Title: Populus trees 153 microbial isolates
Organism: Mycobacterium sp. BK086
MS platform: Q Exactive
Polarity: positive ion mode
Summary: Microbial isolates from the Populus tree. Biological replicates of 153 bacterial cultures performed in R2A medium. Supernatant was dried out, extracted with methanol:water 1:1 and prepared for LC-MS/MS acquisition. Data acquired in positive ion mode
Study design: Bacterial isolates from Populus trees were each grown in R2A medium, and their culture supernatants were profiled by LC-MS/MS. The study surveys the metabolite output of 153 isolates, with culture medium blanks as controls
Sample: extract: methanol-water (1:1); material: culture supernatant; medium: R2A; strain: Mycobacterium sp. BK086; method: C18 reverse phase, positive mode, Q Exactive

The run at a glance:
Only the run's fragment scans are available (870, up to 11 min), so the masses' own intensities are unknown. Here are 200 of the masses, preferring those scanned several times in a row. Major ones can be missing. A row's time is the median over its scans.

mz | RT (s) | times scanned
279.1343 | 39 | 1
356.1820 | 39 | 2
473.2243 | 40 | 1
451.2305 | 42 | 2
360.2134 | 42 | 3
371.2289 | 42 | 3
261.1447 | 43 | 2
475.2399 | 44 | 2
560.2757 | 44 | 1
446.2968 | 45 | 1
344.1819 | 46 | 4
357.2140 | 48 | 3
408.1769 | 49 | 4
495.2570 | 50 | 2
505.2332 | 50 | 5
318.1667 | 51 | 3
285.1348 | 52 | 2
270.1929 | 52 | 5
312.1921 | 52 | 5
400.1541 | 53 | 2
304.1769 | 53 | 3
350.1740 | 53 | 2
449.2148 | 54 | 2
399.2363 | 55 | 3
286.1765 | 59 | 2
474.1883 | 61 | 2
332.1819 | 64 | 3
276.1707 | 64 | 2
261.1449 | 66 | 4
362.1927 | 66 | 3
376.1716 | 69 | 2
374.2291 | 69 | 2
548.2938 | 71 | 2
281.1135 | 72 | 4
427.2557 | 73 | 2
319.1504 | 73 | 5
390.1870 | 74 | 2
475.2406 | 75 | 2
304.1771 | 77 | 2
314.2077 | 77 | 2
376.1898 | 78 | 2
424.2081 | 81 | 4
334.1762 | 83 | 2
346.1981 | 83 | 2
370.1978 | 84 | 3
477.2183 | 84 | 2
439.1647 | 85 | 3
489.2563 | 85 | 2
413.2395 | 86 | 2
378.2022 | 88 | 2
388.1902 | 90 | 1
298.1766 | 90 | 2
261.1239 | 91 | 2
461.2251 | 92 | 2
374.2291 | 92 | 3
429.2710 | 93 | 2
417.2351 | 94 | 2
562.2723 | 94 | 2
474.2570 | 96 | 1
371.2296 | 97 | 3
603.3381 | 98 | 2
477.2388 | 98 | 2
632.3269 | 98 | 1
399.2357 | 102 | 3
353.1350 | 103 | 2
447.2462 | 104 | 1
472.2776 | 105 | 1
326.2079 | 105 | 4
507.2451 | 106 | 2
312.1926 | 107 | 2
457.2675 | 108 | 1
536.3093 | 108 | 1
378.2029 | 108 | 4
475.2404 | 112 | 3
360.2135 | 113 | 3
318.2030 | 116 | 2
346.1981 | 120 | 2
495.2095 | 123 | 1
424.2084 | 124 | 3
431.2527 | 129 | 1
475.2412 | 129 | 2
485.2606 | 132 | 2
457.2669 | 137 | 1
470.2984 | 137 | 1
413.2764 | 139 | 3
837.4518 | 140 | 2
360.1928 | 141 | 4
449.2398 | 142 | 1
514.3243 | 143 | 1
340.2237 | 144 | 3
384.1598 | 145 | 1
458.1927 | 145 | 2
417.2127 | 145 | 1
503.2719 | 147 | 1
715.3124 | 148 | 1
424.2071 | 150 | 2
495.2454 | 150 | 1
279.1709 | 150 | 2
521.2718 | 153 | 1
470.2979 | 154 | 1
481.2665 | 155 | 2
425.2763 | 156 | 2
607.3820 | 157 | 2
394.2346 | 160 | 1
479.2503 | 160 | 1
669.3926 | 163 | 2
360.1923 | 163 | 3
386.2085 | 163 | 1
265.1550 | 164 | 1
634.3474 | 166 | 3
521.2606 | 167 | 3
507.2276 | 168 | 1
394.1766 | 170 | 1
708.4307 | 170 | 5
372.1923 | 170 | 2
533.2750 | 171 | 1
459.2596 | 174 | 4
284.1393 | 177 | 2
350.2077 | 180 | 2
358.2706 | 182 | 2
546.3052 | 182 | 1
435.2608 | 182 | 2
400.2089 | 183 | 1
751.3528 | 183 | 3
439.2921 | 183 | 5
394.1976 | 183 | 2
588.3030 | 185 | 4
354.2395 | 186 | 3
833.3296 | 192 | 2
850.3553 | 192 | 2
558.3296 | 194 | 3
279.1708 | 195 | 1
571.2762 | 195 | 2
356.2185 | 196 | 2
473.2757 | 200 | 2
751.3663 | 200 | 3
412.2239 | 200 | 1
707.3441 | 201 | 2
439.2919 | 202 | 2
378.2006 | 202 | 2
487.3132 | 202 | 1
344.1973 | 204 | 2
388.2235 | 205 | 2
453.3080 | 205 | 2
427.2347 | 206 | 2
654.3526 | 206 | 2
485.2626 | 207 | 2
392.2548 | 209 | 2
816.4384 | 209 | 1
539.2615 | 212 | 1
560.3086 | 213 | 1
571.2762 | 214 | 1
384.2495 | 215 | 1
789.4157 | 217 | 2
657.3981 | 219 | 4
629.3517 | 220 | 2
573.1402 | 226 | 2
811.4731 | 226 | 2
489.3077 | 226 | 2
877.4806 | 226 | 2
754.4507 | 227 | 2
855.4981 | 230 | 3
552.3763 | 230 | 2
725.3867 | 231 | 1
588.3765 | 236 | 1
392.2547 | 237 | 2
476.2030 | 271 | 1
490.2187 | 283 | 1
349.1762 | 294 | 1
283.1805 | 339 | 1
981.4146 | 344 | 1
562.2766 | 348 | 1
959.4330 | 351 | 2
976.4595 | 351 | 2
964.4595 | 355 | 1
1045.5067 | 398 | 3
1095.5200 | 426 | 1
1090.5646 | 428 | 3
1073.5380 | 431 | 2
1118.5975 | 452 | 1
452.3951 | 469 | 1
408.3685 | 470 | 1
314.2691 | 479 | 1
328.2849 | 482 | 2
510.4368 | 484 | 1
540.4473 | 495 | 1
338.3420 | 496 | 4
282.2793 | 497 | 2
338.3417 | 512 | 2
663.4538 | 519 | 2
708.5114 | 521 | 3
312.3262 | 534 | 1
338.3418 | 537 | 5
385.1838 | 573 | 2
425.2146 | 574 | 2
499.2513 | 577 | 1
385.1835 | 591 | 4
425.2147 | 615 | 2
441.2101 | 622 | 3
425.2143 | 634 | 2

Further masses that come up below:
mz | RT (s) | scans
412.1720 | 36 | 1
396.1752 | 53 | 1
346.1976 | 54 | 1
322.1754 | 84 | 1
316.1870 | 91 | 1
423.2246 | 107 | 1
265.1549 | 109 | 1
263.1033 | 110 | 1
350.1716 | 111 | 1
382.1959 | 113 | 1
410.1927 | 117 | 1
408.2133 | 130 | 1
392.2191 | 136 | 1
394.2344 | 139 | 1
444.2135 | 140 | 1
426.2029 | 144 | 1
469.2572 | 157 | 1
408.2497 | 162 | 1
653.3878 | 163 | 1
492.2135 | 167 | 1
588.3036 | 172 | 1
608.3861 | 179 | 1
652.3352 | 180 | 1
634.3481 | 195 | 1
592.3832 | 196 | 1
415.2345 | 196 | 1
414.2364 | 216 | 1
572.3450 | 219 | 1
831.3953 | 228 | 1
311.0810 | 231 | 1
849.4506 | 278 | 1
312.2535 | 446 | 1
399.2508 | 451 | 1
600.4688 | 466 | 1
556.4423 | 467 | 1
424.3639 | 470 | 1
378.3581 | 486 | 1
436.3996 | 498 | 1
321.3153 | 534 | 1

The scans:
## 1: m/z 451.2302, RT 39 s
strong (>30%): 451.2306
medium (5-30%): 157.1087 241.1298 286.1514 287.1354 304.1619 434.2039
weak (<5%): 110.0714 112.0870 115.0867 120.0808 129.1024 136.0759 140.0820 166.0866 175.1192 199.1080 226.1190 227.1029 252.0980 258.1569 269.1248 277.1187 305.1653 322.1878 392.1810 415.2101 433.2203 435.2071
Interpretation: Mass differences fit NH3 to 434.2039. Fragments: 434.2039 C20H28N5O6+, 304.1619 C11H22N5O5+. [M+H]+ of C20H30N6O6; a weak lead is Arg-Glu-Phe, NC(N)=NCCCC(N)C(=O)NC(CCC(=O)O)C(=O)NC(Cc1ccccc1)C(=O)O or something close to it.
Possible structures for C20H30N6O6 [M+H]+ (probability): Arg-Glu-Phe, NC(N)=NCCCC(N)C(=O)NC(CCC(=O)O)C(=O)NC(Cc1ccccc1)C(=O)O, p=0.22; none of these, p=0.78

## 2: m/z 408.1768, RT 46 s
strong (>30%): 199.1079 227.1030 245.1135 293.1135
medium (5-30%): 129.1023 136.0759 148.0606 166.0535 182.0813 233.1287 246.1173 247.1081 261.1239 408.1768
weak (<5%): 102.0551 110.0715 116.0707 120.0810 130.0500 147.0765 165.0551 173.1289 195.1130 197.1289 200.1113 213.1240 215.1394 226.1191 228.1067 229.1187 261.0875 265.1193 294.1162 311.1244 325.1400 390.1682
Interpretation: [M+H]+ of C19H25N3O7; a weak lead is Pro-Glu-Tyr, O=C(O)CCC(NC(=O)C1CCCN1)C(=O)NC(Cc1ccc(O)cc1)C(=O)O or something close to it.
Possible structures for C19H25N3O7 [M+H]+ (probability): Pro-Glu-Tyr, O=C(O)CCC(NC(=O)C1CCCN1)C(=O)NC(Cc1ccc(O)cc1)C(=O)O, p=0.30; none of these, p=0.70

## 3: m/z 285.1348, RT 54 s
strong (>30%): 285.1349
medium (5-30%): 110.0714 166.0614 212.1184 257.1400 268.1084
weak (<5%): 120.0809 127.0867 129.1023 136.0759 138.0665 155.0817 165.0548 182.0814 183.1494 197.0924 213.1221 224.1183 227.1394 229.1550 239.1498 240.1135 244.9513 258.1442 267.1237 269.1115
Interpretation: Mass differences fit NH3 to 268.1084, CO to 257.1400, CH3NO to 240.1135. Assigned product ions: 257.1400 C14H17N4O+, 212.1184 C13H14N3+, 110.0714 C5H8N3+. [M+H]+ of C15H16N4O2; a weak lead is CYCLO(-HIS-PHE), O=C1NC(Cc2cnc[nH]2)C(=O)NC1Cc1ccccc1 or something close to it. Class: Carboxylic acids and derivatives.

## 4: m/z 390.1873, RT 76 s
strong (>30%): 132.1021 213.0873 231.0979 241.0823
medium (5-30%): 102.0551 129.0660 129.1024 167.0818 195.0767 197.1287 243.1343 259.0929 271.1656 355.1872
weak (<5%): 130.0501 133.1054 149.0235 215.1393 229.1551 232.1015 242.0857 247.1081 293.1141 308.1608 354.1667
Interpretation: Peaks explained: 241.0823 C10H13N2O5+, 132.1021 C6H14NO2+. [M+H]+ of C16H27N3O8; a weak lead is Glu-Ile-Glu, CCC(C)C(NC(=O)C(N)CCC(=O)O)C(=O)NC(CCC(=O)O)C(=O)O or something close to it.

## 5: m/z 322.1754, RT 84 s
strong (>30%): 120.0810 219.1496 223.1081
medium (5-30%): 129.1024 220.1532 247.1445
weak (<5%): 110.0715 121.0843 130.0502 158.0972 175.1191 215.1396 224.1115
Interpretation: Mass differences fit C2H5NO2 to 247.1445. Likely Val-Phe-Gly, CC(C)C(N)C(=O)NC(Cc1ccccc1)C(=O)NCC(=O)O or a close isomer (C16H23N3O4, [M+H]+).

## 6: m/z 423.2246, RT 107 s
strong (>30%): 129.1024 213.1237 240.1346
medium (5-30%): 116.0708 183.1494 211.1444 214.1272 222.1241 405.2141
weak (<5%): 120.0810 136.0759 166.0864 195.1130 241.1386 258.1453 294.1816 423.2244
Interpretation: [M+H]+ of C20H30N4O6; a weak lead is Glu-Lys-Phe, NCCCCC(NC(=O)C(N)CCC(=O)O)C(=O)NC(Cc1ccccc1)C(=O)O or something close to it.
Possible structures for C20H30N4O6 [M+H]+ (probability): Glu-Lys-Phe, NCCCCC(NC(=O)C(N)CCC(=O)O)C(=O)NC(Cc1ccccc1)C(=O)O, p=0.22; none of these, p=0.78

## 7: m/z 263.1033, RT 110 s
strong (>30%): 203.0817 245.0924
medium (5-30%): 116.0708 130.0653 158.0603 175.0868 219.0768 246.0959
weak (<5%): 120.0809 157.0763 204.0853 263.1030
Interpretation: Mass differences fit H2O to 245.0924, C2H4O2 to 203.0817. [M+H]+ of C13H14N2O4; a weak lead is O=C(O)CC1NC(=O)C(Cc2ccccc2)NC1=O or something close to it. Class: Carboxylic acids and derivatives.

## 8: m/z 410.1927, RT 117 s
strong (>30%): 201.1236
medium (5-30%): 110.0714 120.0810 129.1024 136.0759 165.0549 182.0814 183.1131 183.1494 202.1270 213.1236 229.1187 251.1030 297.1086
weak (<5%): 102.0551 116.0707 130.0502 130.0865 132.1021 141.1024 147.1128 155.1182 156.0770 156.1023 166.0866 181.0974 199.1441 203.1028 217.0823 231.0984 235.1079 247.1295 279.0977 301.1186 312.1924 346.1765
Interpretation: Fragments: 297.1086 C13H17N2O6+, 201.1236 C9H17N2O3+, 182.0814 C9H12NO3+. [M+H]+ of C19H27N3O7; a weak lead is Ile-Asp-Tyr, CCC(C)C(N)C(=O)NC(CC(=O)O)C(=O)NC(Cc1ccc(O)cc1)C(=O)O or something close to it. Class: Polypeptides.

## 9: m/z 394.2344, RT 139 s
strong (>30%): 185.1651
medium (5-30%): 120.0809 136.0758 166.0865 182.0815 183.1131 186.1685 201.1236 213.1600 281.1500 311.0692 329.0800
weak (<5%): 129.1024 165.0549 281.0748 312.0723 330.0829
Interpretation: Fragments: 213.1600 C11H21N2O2+, 185.1651 C10H21N2O+, 182.0815 C9H12NO3+, 166.0865 C9H12NO2+. [M+H]+ of C20H31N3O5; a weak lead is Val-Leu-Tyr, CC(C)CC(NC(=O)C(N)C(C)C)C(=O)NC(Cc1ccc(O)cc1)C(=O)O or something close to it. Class: Polypeptides.

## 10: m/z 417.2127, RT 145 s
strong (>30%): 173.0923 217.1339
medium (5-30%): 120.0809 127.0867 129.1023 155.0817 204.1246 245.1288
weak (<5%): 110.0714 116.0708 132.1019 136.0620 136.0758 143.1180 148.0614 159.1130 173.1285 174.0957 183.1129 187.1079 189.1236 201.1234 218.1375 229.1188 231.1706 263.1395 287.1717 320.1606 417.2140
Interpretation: Fragments: 245.1288 C14H17N2O2+, 217.1339 C13H17N2O+, 173.0923 C7H13N2O3+, 155.0817 C7H11N2O2+. [M+H]+ of C21H28N4O5; a weak lead is O=C(O)CNC(=O)C1CCCN1C(=O)C(Cc1ccccc1)NC(=O)C1CCCN1 or something close to it.

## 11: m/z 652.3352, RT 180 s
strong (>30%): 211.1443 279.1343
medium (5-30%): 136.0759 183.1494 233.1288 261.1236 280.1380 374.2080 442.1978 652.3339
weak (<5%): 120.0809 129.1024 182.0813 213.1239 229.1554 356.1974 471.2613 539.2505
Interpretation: [M+H]+ of C34H45N5O8; a weak lead is CC(C)CC(N)C(=O)N1CCCC1C(=O)NC(Cc1ccc(O)cc1)C(=O)N1CCCC1C(=O)NC(Cc1ccc(O)cc1)C(=O)O or something close to it.
Possible structures for C34H45N5O8 [M+H]+ (probability): CC(C)CC(N)C(=O)N1CCCC1C(=O)NC(Cc1ccc(O)cc1)C(=O)N1CCCC1C(=O)NC(Cc1ccc(O)cc1)C(=O)O, p=0.24; CCC(C)C(N)C(=O)N1CCCC1C(=O)NC(Cc1ccc(O)cc1)C(=O)N1CCCC1C(=O)NC(Cc1ccc(O)cc1)C(=O)O (in silico), p=0.04; none of these, p=0.72

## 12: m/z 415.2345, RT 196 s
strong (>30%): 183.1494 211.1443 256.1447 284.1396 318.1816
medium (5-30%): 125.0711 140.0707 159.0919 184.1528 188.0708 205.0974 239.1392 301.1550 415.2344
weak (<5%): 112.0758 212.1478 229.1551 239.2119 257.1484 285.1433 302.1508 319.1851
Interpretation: Peaks explained: 256.1447 C15H18N3O+, 211.1443 C11H19N2O2+, 183.1494 C10H19N2O+. [M+H]+ of C22H30N4O4; a weak lead is CCC(C)C(NC(=O)C(Cc1c[nH]c2ccccc12)NC(=O)C1CCCN1)C(=O)O or something close to it. Class: Carboxylic acids and derivatives.

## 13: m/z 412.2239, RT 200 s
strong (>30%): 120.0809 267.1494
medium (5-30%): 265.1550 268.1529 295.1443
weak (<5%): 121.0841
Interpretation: Peaks explained: 295.1443 C18H19N2O2+, 267.1494 C17H19N2O+, 265.1550 C14H21N2O3+. Likely Phe-Phe-Val, CC(C)C(NC(=O)C(Cc1ccccc1)NC(=O)C(N)Cc1ccccc1)C(=O)O or a close isomer (C23H29N3O4, [M+H]+). Class: Carboxylic acids and derivatives.

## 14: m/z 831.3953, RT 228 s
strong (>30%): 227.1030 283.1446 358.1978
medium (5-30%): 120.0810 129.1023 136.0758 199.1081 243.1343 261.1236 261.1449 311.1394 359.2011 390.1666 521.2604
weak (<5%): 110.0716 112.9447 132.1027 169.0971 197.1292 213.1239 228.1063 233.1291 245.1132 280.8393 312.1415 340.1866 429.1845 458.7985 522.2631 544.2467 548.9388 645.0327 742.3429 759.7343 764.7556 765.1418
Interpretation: [M+H]+ of C43H54N6O11; a weak lead is CC(C)CC(NC(=O)C(CCC(=O)O)NC(=O)C1CCCN1C(=O)C(Cc1ccc(O)cc1)NC(=O)C(Cc1ccccc1)NC(=O)C(N)Cc1ccc(O)cc1)C(=O)O or something close to it. Class: Polypeptides.
Possible structures for C43H54N6O11 [M+H]+ (probability): CC(C)CC(NC(=O)C(CCC(=O)O)NC(=O)C1CCCN1C(=O)C(Cc1ccc(O)cc1)NC(=O)C(Cc1ccccc1)NC(=O)C(N)Cc1ccc(O)cc1)C(=O)O, p=0.38; none of these, p=0.62

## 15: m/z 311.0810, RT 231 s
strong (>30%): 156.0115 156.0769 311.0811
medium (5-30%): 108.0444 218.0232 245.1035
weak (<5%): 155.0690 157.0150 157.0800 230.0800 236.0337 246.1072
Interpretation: Assigned product ions: 245.1035 C12H13N4O2+, 218.0232 C6H8N3O4S+, 156.0769 C6H10N3O2+, 156.0115 C6H6NO2S+. C12H14N4O4S, seen as [M+H]+. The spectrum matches Sulfadimethoxine, COc1cc(NS(=O)(=O)c2ccc(N)cc2)nc(OC)n1 (MSI level 2). Regioisomers cannot be ruled out by MS2. Belongs to Benzenoids / Benzene and substituted derivatives.

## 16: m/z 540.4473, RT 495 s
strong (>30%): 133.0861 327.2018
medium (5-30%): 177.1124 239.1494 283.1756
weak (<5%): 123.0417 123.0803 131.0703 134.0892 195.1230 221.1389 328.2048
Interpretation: [M+NH4]+ of C28H58O8; a weak lead is CCCCCCCCCCCCCCOCCOCCOCCOCCOCCOCCOCCO or something close to it.

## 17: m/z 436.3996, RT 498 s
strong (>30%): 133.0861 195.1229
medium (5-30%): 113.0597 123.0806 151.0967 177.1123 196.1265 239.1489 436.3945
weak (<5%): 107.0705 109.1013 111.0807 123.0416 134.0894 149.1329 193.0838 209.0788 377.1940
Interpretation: Peaks explained: 195.1229 C8H19O5+, 151.0967 C6H15O4+, 123.0806 C8H11O+. [M+NH4]+ of C24H50O5; a weak lead is 2-[2-[2-(2-hexadecoxyethoxy)ethoxy]ethoxy]ethanol, CCCCCCCCCCCCCCCCOCCOCCOCCOCCO or something close to it. Class: Organooxygen compounds.

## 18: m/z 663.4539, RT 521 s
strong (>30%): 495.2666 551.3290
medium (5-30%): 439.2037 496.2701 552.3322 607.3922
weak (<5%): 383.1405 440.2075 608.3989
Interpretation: [M+H]+, C42H63O4P, CC(C)(C)c1ccc(OP(=O)(Oc2ccc(C(C)(C)C)cc2C(C)(C)C)Oc2ccc(C(C)(C)C)cc2C(C)(C)C)c(C(C)(C)C)c1, Tris(2,4-di-tert-butylphenyl)phosphate [level 2]. Belongs to Organic acids and derivatives / Organic phosphoric acids and derivatives.

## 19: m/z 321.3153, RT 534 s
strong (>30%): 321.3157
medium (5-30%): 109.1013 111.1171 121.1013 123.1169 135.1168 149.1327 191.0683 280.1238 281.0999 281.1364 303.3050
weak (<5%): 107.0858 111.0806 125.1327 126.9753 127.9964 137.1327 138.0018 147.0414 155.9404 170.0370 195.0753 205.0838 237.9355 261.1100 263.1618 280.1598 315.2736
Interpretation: Mass differences fit H2O to 303.3050. A weak lead: FA 22:1, C22H42O2, [M+H-H2O]+.

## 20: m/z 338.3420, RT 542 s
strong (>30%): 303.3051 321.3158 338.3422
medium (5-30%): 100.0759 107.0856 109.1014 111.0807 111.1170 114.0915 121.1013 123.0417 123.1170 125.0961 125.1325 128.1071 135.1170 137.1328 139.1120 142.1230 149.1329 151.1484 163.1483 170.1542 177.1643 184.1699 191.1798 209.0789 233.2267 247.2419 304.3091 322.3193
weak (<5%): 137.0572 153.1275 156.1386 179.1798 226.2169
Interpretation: The precursor loses H3N (ammonia) to 321.3158. [M+H]+ of C22H43NO. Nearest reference: FA 22:1 amide; the fit is partial. Compound class: fatty acid amide.

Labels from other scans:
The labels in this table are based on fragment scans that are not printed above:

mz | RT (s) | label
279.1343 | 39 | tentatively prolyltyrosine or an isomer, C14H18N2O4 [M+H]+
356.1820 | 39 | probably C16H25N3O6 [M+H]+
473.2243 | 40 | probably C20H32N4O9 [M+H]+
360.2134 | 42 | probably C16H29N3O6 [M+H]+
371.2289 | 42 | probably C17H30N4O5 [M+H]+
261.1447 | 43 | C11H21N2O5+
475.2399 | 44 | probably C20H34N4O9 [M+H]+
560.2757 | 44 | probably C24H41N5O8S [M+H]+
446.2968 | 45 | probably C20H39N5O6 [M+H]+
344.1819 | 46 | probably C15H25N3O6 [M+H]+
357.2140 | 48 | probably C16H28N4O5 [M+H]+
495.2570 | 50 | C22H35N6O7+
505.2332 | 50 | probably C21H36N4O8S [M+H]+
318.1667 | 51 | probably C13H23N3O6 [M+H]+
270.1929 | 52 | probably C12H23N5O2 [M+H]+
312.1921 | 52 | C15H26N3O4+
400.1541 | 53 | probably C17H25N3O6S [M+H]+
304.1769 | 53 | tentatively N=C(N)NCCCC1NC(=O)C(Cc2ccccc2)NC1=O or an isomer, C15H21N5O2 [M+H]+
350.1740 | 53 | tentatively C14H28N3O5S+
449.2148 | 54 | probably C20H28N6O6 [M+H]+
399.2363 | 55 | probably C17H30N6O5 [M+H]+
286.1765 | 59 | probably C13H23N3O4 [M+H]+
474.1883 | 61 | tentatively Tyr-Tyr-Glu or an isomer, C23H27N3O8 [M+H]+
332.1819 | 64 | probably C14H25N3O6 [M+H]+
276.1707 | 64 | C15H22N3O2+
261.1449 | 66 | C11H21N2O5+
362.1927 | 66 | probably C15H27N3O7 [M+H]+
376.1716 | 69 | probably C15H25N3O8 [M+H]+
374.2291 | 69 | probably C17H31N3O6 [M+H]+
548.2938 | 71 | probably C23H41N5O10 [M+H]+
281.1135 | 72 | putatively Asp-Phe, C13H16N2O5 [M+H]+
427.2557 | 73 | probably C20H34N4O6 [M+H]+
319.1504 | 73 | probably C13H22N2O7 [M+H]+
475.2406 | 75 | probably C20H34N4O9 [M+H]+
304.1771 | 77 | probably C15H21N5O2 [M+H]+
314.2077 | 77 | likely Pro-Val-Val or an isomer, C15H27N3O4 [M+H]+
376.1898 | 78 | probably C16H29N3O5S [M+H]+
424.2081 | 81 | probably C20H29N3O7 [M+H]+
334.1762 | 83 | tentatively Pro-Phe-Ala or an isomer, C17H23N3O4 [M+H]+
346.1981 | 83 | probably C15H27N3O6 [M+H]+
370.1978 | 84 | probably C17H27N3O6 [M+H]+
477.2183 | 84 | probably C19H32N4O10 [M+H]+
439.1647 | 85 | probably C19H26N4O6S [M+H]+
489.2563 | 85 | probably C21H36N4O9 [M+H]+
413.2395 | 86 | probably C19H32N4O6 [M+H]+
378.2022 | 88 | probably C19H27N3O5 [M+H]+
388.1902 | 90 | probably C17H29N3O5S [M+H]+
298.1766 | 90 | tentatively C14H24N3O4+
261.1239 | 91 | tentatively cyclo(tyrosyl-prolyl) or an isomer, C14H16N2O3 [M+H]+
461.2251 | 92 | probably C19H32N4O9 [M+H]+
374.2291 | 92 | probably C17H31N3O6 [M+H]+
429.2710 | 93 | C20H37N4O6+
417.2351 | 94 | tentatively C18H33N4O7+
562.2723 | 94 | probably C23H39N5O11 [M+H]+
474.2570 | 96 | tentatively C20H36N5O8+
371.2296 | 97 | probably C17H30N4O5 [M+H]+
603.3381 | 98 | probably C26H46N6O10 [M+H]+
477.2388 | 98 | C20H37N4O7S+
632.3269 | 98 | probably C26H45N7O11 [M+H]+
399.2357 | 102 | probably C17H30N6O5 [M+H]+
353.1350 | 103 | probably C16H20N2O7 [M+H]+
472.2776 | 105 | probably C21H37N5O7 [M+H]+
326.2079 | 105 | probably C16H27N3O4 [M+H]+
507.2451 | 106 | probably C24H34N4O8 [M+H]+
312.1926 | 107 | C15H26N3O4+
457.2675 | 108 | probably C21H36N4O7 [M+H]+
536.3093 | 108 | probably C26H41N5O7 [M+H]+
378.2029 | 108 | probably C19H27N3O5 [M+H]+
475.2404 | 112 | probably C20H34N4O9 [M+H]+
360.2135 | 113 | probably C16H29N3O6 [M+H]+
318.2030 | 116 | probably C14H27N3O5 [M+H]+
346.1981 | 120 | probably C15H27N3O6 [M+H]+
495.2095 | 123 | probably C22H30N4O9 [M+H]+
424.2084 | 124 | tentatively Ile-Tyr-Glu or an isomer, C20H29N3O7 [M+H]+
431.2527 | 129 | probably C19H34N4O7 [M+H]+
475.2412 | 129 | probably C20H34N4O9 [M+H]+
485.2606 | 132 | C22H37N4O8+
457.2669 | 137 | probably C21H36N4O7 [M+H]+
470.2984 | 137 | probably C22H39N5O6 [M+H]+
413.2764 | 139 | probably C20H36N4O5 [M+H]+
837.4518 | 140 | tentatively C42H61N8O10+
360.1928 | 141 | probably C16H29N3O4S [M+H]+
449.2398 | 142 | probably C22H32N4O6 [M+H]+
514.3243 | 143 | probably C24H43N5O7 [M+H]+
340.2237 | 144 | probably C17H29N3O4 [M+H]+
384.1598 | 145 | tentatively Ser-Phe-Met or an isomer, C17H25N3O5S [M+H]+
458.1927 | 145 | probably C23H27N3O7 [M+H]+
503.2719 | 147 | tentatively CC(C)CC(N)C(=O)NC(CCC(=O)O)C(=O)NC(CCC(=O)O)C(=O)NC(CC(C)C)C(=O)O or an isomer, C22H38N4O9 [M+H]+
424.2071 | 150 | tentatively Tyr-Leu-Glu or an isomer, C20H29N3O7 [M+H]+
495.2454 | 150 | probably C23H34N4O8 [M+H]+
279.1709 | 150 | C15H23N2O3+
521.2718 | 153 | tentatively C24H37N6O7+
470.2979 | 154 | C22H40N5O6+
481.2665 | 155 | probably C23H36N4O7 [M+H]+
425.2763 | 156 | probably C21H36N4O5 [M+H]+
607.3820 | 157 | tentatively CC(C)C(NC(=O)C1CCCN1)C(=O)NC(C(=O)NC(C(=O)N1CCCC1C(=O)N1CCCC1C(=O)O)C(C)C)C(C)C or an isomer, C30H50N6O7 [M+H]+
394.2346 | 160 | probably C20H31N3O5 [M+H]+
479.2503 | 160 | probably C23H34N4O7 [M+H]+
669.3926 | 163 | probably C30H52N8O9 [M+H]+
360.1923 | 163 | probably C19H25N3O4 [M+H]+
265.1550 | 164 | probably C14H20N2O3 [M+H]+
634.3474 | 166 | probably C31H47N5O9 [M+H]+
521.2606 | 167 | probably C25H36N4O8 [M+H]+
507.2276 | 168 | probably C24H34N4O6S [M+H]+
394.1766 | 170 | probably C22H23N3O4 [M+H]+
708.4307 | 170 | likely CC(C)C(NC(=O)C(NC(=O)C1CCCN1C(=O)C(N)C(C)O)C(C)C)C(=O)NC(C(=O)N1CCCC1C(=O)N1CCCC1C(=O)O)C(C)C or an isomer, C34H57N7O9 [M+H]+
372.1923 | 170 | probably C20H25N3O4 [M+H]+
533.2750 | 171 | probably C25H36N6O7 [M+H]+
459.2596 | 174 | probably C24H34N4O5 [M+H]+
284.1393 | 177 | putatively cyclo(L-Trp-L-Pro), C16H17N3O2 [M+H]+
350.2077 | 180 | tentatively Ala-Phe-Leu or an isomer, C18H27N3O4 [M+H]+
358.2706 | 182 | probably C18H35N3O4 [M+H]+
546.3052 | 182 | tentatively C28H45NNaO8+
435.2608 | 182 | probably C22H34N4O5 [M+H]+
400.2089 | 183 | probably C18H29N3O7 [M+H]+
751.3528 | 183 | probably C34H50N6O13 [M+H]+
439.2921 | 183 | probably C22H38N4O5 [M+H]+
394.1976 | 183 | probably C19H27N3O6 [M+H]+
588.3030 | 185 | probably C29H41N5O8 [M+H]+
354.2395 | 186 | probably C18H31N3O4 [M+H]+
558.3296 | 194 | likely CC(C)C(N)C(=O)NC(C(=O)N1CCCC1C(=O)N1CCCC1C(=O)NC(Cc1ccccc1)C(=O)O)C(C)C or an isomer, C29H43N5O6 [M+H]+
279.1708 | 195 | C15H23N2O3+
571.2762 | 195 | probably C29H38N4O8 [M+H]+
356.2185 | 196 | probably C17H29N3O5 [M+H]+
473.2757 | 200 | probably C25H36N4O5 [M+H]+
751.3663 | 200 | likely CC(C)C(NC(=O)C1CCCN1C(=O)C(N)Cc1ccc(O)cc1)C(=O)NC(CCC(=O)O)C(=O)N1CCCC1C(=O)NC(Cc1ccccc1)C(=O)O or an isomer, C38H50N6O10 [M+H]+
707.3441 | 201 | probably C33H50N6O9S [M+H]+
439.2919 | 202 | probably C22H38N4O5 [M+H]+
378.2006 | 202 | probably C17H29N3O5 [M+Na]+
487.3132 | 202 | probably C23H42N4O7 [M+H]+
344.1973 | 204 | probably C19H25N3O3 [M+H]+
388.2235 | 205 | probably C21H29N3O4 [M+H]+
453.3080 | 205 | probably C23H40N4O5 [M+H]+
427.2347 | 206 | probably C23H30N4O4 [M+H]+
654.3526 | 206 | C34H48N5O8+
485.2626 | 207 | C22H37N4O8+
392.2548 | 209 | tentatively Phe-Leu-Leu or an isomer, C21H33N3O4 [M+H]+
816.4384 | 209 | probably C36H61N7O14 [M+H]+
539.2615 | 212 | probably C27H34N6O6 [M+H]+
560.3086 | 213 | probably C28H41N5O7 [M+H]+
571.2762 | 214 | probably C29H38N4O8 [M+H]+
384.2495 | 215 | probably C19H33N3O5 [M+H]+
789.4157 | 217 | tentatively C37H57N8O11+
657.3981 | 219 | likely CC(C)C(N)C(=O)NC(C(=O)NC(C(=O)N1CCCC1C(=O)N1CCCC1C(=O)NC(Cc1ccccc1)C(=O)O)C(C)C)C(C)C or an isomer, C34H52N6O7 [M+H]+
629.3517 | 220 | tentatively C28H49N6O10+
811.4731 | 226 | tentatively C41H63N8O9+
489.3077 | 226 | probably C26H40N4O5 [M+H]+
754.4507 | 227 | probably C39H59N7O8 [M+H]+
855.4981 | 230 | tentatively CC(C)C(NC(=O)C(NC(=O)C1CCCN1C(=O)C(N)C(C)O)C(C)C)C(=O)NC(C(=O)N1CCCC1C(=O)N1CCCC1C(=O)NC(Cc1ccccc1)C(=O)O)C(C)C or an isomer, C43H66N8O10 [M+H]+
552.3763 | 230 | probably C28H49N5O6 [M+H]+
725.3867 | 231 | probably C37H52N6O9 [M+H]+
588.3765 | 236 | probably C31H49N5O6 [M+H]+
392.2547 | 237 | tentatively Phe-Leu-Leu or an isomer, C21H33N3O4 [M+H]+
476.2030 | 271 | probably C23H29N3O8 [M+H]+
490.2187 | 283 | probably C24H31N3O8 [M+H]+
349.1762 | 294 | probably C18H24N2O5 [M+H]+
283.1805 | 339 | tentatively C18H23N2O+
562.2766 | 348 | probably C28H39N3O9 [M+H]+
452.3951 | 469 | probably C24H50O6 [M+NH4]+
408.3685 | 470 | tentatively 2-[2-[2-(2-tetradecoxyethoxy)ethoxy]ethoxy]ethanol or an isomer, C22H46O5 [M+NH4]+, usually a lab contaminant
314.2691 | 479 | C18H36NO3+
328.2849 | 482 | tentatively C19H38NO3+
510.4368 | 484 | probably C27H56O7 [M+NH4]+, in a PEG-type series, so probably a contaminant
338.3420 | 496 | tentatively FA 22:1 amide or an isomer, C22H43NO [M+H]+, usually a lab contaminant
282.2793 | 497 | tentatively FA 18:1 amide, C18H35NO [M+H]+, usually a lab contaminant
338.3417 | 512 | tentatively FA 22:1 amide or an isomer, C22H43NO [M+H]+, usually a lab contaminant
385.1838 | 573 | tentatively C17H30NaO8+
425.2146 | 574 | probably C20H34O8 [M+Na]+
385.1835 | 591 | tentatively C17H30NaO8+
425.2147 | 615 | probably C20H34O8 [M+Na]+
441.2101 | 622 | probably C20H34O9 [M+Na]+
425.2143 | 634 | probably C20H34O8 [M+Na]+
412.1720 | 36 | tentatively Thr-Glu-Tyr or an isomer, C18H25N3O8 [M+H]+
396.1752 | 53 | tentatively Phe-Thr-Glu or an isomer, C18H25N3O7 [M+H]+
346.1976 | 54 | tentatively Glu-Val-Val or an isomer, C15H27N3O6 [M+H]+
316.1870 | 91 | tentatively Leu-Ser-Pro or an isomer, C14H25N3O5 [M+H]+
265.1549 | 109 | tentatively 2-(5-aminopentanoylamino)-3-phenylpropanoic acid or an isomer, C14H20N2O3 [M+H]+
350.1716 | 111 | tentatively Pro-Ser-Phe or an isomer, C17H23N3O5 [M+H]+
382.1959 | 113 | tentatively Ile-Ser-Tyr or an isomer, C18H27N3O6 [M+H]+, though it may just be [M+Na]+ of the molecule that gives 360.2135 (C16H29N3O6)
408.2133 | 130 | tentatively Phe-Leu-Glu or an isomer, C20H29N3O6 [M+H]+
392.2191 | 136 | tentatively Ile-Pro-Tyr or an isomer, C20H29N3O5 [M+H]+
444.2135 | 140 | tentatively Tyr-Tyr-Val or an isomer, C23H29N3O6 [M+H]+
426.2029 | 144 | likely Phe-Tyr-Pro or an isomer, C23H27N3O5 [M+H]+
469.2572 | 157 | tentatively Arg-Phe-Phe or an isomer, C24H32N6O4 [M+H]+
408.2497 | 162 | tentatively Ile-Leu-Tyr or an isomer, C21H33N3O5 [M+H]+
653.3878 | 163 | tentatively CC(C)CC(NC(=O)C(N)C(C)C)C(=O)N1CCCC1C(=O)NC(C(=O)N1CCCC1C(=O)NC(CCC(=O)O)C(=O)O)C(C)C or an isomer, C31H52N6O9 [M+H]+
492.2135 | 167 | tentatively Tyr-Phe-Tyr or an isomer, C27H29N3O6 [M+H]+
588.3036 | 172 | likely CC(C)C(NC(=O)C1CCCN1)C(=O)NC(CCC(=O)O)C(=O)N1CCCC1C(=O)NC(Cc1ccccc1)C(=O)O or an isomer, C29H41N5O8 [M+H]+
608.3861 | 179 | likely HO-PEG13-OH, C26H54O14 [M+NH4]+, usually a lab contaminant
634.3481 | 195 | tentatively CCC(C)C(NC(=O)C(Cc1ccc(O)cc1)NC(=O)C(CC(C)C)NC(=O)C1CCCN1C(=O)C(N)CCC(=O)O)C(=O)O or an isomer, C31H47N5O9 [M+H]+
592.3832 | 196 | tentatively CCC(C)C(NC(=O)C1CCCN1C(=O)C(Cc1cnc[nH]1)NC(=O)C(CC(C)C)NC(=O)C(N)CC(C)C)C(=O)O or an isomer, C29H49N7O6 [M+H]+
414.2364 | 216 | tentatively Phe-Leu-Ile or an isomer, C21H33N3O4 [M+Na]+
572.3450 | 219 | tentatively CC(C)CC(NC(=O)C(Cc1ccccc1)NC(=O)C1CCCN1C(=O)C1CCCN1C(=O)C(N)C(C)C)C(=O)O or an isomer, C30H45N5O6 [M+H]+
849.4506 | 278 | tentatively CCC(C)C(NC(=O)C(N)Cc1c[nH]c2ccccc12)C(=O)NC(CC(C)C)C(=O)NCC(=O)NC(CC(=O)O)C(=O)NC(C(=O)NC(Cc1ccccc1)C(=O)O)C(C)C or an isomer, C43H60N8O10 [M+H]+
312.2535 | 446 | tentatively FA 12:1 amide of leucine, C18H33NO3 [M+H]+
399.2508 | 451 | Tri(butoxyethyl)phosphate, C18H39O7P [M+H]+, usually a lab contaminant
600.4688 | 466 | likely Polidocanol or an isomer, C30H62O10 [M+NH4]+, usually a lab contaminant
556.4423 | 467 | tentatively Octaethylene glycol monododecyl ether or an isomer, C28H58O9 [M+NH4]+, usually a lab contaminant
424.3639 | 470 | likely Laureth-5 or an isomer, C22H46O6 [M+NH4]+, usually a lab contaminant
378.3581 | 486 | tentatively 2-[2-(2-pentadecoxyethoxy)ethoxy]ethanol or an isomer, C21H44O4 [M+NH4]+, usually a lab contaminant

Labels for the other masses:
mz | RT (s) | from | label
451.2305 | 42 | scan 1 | tentatively Arg-Glu-Phe or an isomer, C20H30N6O6 [M+H]+
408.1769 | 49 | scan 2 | tentatively Pro-Glu-Tyr or an isomer, C19H25N3O7 [M+H]+
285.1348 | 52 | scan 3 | tentatively CYCLO(-HIS-PHE) or an isomer, C15H16N4O2 [M+H]+
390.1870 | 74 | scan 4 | tentatively Glu-Ile-Glu or an isomer, C16H27N3O8 [M+H]+
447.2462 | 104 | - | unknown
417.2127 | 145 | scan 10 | tentatively O=C(O)CNC(=O)C1CCCN1C(=O)C(Cc1ccccc1)NC(=O)C1CCCN1 or an isomer, C21H28N4O5 [M+H]+
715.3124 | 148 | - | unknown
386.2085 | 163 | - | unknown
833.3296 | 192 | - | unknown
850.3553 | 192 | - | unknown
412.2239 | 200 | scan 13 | likely Phe-Phe-Val or an isomer, C23H29N3O4 [M+H]+
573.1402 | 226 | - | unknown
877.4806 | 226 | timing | probably [M+Na]+ of the molecule that gives 855.4981 (C43H66N8O10)
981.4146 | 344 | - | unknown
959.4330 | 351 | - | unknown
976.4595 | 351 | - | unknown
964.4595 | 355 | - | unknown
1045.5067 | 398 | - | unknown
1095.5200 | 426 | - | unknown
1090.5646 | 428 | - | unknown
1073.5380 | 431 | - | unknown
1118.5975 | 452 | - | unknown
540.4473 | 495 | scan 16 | tentatively CCCCCCCCCCCCCCOCCOCCOCCOCCOCCOCCOCCO or an isomer, C28H58O8 [M+NH4]+, usually a lab contaminant
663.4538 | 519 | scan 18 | putatively Tris(2,4-di-tert-butylphenyl)phosphate, C42H63O4P [M+H]+, usually a lab contaminant
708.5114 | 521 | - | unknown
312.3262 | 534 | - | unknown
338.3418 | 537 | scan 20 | tentatively FA 22:1 amide or an isomer, C22H43NO [M+H]+, usually a lab contaminant
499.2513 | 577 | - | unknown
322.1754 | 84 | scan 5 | likely Val-Phe-Gly or an isomer, C16H23N3O4 [M+H]+
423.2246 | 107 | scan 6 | tentatively Glu-Lys-Phe or an isomer, C20H30N4O6 [M+H]+
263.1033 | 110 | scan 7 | tentatively O=C(O)CC1NC(=O)C(Cc2ccccc2)NC1=O or an isomer, C13H14N2O4 [M+H]+
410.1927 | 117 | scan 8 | tentatively Ile-Asp-Tyr or an isomer, C19H27N3O7 [M+H]+
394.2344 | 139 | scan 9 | tentatively Val-Leu-Tyr or an isomer, C20H31N3O5 [M+H]+
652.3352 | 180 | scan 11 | tentatively CC(C)CC(N)C(=O)N1CCCC1C(=O)NC(Cc1ccc(O)cc1)C(=O)N1CCCC1C(=O)NC(Cc1ccc(O)cc1)C(=O)O or an isomer, C34H45N5O8 [M+H]+
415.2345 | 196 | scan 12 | tentatively CCC(C)C(NC(=O)C(Cc1c[nH]c2ccccc12)NC(=O)C1CCCN1)C(=O)O or an isomer, C22H30N4O4 [M+H]+
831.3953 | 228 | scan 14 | tentatively CC(C)CC(NC(=O)C(CCC(=O)O)NC(=O)C1CCCN1C(=O)C(Cc1ccc(O)cc1)NC(=O)C(Cc1ccccc1)NC(=O)C(N)Cc1ccc(O)cc1)C(=O)O or an isomer, C43H54N6O11 [M+H]+
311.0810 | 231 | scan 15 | putatively Sulfadimethoxine, C12H14N4O4S [M+H]+, often an added standard
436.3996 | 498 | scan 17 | tentatively 2-[2-[2-(2-hexadecoxyethoxy)ethoxy]ethoxy]ethanol or an isomer, C24H50O5 [M+NH4]+, usually a lab contaminant
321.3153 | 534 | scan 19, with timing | tentatively FA 22:1, C22H42O2 [M+H-H2O]+, though it may just be [M+H-NH3]+ of the molecule that gives 338.3418 (tentatively FA 22:1 amide or an isomer), usually a lab contaminant

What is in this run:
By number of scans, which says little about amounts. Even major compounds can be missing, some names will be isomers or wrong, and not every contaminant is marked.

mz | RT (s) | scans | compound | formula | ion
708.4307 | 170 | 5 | likely CC(C)C(NC(=O)C(NC(=O)C1CCCN1C(=O)C(N)C(C)O)C(C)C)C(=O)NC(C(=O)N1CCCC1C(=O)N1CCCC1C(=O)O)C(C)C or an isomer | C34H57N7O9 | [M+H]+
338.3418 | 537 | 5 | tentatively FA 22:1 amide or an isomer, usually a lab contaminant | C22H43NO | [M+H]+
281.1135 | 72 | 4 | putatively Asp-Phe | C13H16N2O5 | [M+H]+
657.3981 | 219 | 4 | likely CC(C)C(N)C(=O)NC(C(=O)NC(C(=O)N1CCCC1C(=O)N1CCCC1C(=O)NC(Cc1ccccc1)C(=O)O)C(C)C)C(C)C or an isomer | C34H52N6O7 | [M+H]+
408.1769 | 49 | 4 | tentatively Pro-Glu-Tyr or an isomer | C19H25N3O7 | [M+H]+
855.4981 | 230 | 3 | tentatively CC(C)C(NC(=O)C(NC(=O)C1CCCN1C(=O)C(N)C(C)O)C(C)C)C(=O)NC(C(=O)N1CCCC1C(=O)N1CCCC1C(=O)NC(Cc1ccccc1)C(=O)O)C(C)C or an isomer | C43H66N8O10 | [M+H]+
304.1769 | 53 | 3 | tentatively N=C(N)NCCCC1NC(=O)C(Cc2ccccc2)NC1=O or an isomer | C15H21N5O2 | [M+H]+
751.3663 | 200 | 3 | likely CC(C)C(NC(=O)C1CCCN1C(=O)C(N)Cc1ccc(O)cc1)C(=O)NC(CCC(=O)O)C(=O)N1CCCC1C(=O)NC(Cc1ccccc1)C(=O)O or an isomer | C38H50N6O10 | [M+H]+
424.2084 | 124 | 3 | tentatively Ile-Tyr-Glu or an isomer | C20H29N3O7 | [M+H]+
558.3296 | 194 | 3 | likely CC(C)C(N)C(=O)NC(C(=O)N1CCCC1C(=O)N1CCCC1C(=O)NC(Cc1ccccc1)C(=O)O)C(C)C or an isomer | C29H43N5O6 | [M+H]+
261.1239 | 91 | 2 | tentatively cyclo(tyrosyl-prolyl) or an isomer | C14H16N2O3 | [M+H]+
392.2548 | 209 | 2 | tentatively Phe-Leu-Leu or an isomer | C21H33N3O4 | [M+H]+
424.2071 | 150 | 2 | tentatively Tyr-Leu-Glu or an isomer | C20H29N3O7 | [M+H]+
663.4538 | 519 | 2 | putatively Tris(2,4-di-tert-butylphenyl)phosphate, usually a lab contaminant | C42H63O4P | [M+H]+
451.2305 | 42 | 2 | tentatively Arg-Glu-Phe or an isomer | C20H30N6O6 | [M+H]+
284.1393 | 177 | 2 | putatively cyclo(L-Trp-L-Pro) | C16H17N3O2 | [M+H]+
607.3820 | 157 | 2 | tentatively CC(C)C(NC(=O)C1CCCN1)C(=O)NC(C(=O)NC(C(=O)N1CCCC1C(=O)N1CCCC1C(=O)O)C(C)C)C(C)C or an isomer | C30H50N6O7 | [M+H]+
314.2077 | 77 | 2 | likely Pro-Val-Val or an isomer | C15H27N3O4 | [M+H]+
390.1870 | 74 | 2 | tentatively Glu-Ile-Glu or an isomer | C16H27N3O8 | [M+H]+
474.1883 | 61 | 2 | tentatively Tyr-Tyr-Glu or an isomer | C23H27N3O8 | [M+H]+
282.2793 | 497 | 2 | tentatively FA 18:1 amide, usually a lab contaminant | C18H35NO | [M+H]+
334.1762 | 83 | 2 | tentatively Pro-Phe-Ala or an isomer | C17H23N3O4 | [M+H]+
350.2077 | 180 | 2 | tentatively Ala-Phe-Leu or an isomer | C18H27N3O4 | [M+H]+
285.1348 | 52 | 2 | tentatively CYCLO(-HIS-PHE) or an isomer | C15H16N4O2 | [M+H]+
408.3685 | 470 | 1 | tentatively 2-[2-[2-(2-tetradecoxyethoxy)ethoxy]ethoxy]ethanol or an isomer, usually a lab contaminant | C22H46O5 | [M+NH4]+
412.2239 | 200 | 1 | likely Phe-Phe-Val or an isomer | C23H29N3O4 | [M+H]+
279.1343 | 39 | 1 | tentatively prolyltyrosine or an isomer | C14H18N2O4 | [M+H]+
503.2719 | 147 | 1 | tentatively CC(C)CC(N)C(=O)NC(CCC(=O)O)C(=O)NC(CCC(=O)O)C(=O)NC(CC(C)C)C(=O)O or an isomer | C22H38N4O9 | [M+H]+
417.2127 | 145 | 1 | tentatively O=C(O)CNC(=O)C1CCCN1C(=O)C(Cc1ccccc1)NC(=O)C1CCCN1 or an isomer | C21H28N4O5 | [M+H]+
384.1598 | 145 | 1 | tentatively Ser-Phe-Met or an isomer | C17H25N3O5S | [M+H]+
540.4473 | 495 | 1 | tentatively CCCCCCCCCCCCCCOCCOCCOCCOCCOCCOCCOCCO or an isomer, usually a lab contaminant | C28H58O8 | [M+NH4]+
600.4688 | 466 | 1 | likely Polidocanol or an isomer, usually a lab contaminant | C30H62O10 | [M+NH4]+
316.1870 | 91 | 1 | tentatively Leu-Ser-Pro or an isomer | C14H25N3O5 | [M+H]+
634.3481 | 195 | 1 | tentatively CCC(C)C(NC(=O)C(Cc1ccc(O)cc1)NC(=O)C(CC(C)C)NC(=O)C1CCCN1C(=O)C(N)CCC(=O)O)C(=O)O or an isomer | C31H47N5O9 | [M+H]+
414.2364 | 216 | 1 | tentatively Phe-Leu-Ile or an isomer | C21H33N3O4 | [M+Na]+
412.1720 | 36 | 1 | tentatively Thr-Glu-Tyr or an isomer | C18H25N3O8 | [M+H]+
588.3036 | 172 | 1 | likely CC(C)C(NC(=O)C1CCCN1)C(=O)NC(CCC(=O)O)C(=O)N1CCCC1C(=O)NC(Cc1ccccc1)C(=O)O or an isomer | C29H41N5O8 | [M+H]+
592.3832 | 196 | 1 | tentatively CCC(C)C(NC(=O)C1CCCN1C(=O)C(Cc1cnc[nH]1)NC(=O)C(CC(C)C)NC(=O)C(N)CC(C)C)C(=O)O or an isomer | C29H49N7O6 | [M+H]+
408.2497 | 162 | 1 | tentatively Ile-Leu-Tyr or an isomer | C21H33N3O5 | [M+H]+
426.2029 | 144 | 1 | likely Phe-Tyr-Pro or an isomer | C23H27N3O5 | [M+H]+
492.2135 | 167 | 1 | tentatively Tyr-Phe-Tyr or an isomer | C27H29N3O6 | [M+H]+
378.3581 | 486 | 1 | tentatively 2-[2-(2-pentadecoxyethoxy)ethoxy]ethanol or an isomer, usually a lab contaminant | C21H44O4 | [M+NH4]+
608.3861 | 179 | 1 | likely HO-PEG13-OH, usually a lab contaminant | C26H54O14 | [M+NH4]+
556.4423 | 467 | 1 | tentatively Octaethylene glycol monododecyl ether or an isomer, usually a lab contaminant | C28H58O9 | [M+NH4]+
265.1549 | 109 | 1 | tentatively 2-(5-aminopentanoylamino)-3-phenylpropanoic acid or an isomer | C14H20N2O3 | [M+H]+
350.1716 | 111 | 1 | tentatively Pro-Ser-Phe or an isomer | C17H23N3O5 | [M+H]+
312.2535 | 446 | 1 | tentatively FA 12:1 amide of leucine | C18H33NO3 | [M+H]+
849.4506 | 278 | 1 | tentatively CCC(C)C(NC(=O)C(N)Cc1c[nH]c2ccccc12)C(=O)NC(CC(C)C)C(=O)NCC(=O)NC(CC(=O)O)C(=O)NC(C(=O)NC(Cc1ccccc1)C(=O)O)C(C)C or an isomer | C43H60N8O10 | [M+H]+
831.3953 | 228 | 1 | tentatively CC(C)CC(NC(=O)C(CCC(=O)O)NC(=O)C1CCCN1C(=O)C(Cc1ccc(O)cc1)NC(=O)C(Cc1ccccc1)NC(=O)C(N)Cc1ccc(O)cc1)C(=O)O or an isomer | C43H54N6O11 | [M+H]+
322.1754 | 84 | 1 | likely Val-Phe-Gly or an isomer | C16H23N3O4 | [M+H]+
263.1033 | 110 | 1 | tentatively O=C(O)CC1NC(=O)C(Cc2ccccc2)NC1=O or an isomer | C13H14N2O4 | [M+H]+
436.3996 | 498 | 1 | tentatively 2-[2-[2-(2-hexadecoxyethoxy)ethoxy]ethoxy]ethanol or an isomer, usually a lab contaminant | C24H50O5 | [M+NH4]+
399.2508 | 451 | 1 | Tri(butoxyethyl)phosphate, usually a lab contaminant | C18H39O7P | [M+H]+
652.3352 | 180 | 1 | tentatively CC(C)CC(N)C(=O)N1CCCC1C(=O)NC(Cc1ccc(O)cc1)C(=O)N1CCCC1C(=O)NC(Cc1ccc(O)cc1)C(=O)O or an isomer | C34H45N5O8 | [M+H]+
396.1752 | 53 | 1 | tentatively Phe-Thr-Glu or an isomer | C18H25N3O7 | [M+H]+
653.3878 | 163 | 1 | tentatively CC(C)CC(NC(=O)C(N)C(C)C)C(=O)N1CCCC1C(=O)NC(C(=O)N1CCCC1C(=O)NC(CCC(=O)O)C(=O)O)C(C)C or an isomer | C31H52N6O9 | [M+H]+
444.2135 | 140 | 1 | tentatively Tyr-Tyr-Val or an isomer | C23H29N3O6 | [M+H]+
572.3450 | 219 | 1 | tentatively CC(C)CC(NC(=O)C(Cc1ccccc1)NC(=O)C1CCCN1C(=O)C1CCCN1C(=O)C(N)C(C)C)C(=O)O or an isomer | C30H45N5O6 | [M+H]+
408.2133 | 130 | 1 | tentatively Phe-Leu-Glu or an isomer | C20H29N3O6 | [M+H]+
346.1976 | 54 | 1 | tentatively Glu-Val-Val or an isomer | C15H27N3O6 | [M+H]+
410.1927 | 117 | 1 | tentatively Ile-Asp-Tyr or an isomer | C19H27N3O7 | [M+H]+
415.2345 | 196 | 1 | tentatively CCC(C)C(NC(=O)C(Cc1c[nH]c2ccccc12)NC(=O)C1CCCN1)C(=O)O or an isomer | C22H30N4O4 | [M+H]+
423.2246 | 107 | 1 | tentatively Glu-Lys-Phe or an isomer | C20H30N4O6 | [M+H]+
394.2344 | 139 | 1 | tentatively Val-Leu-Tyr or an isomer | C20H31N3O5 | [M+H]+
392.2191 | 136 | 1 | tentatively Ile-Pro-Tyr or an isomer | C20H29N3O5 | [M+H]+
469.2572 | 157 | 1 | tentatively Arg-Phe-Phe or an isomer | C24H32N6O4 | [M+H]+
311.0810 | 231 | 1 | putatively Sulfadimethoxine, often an added standard | C12H14N4O4S | [M+H]+
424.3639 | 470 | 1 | likely Laureth-5 or an isomer, usually a lab contaminant | C22H46O6 | [M+NH4]+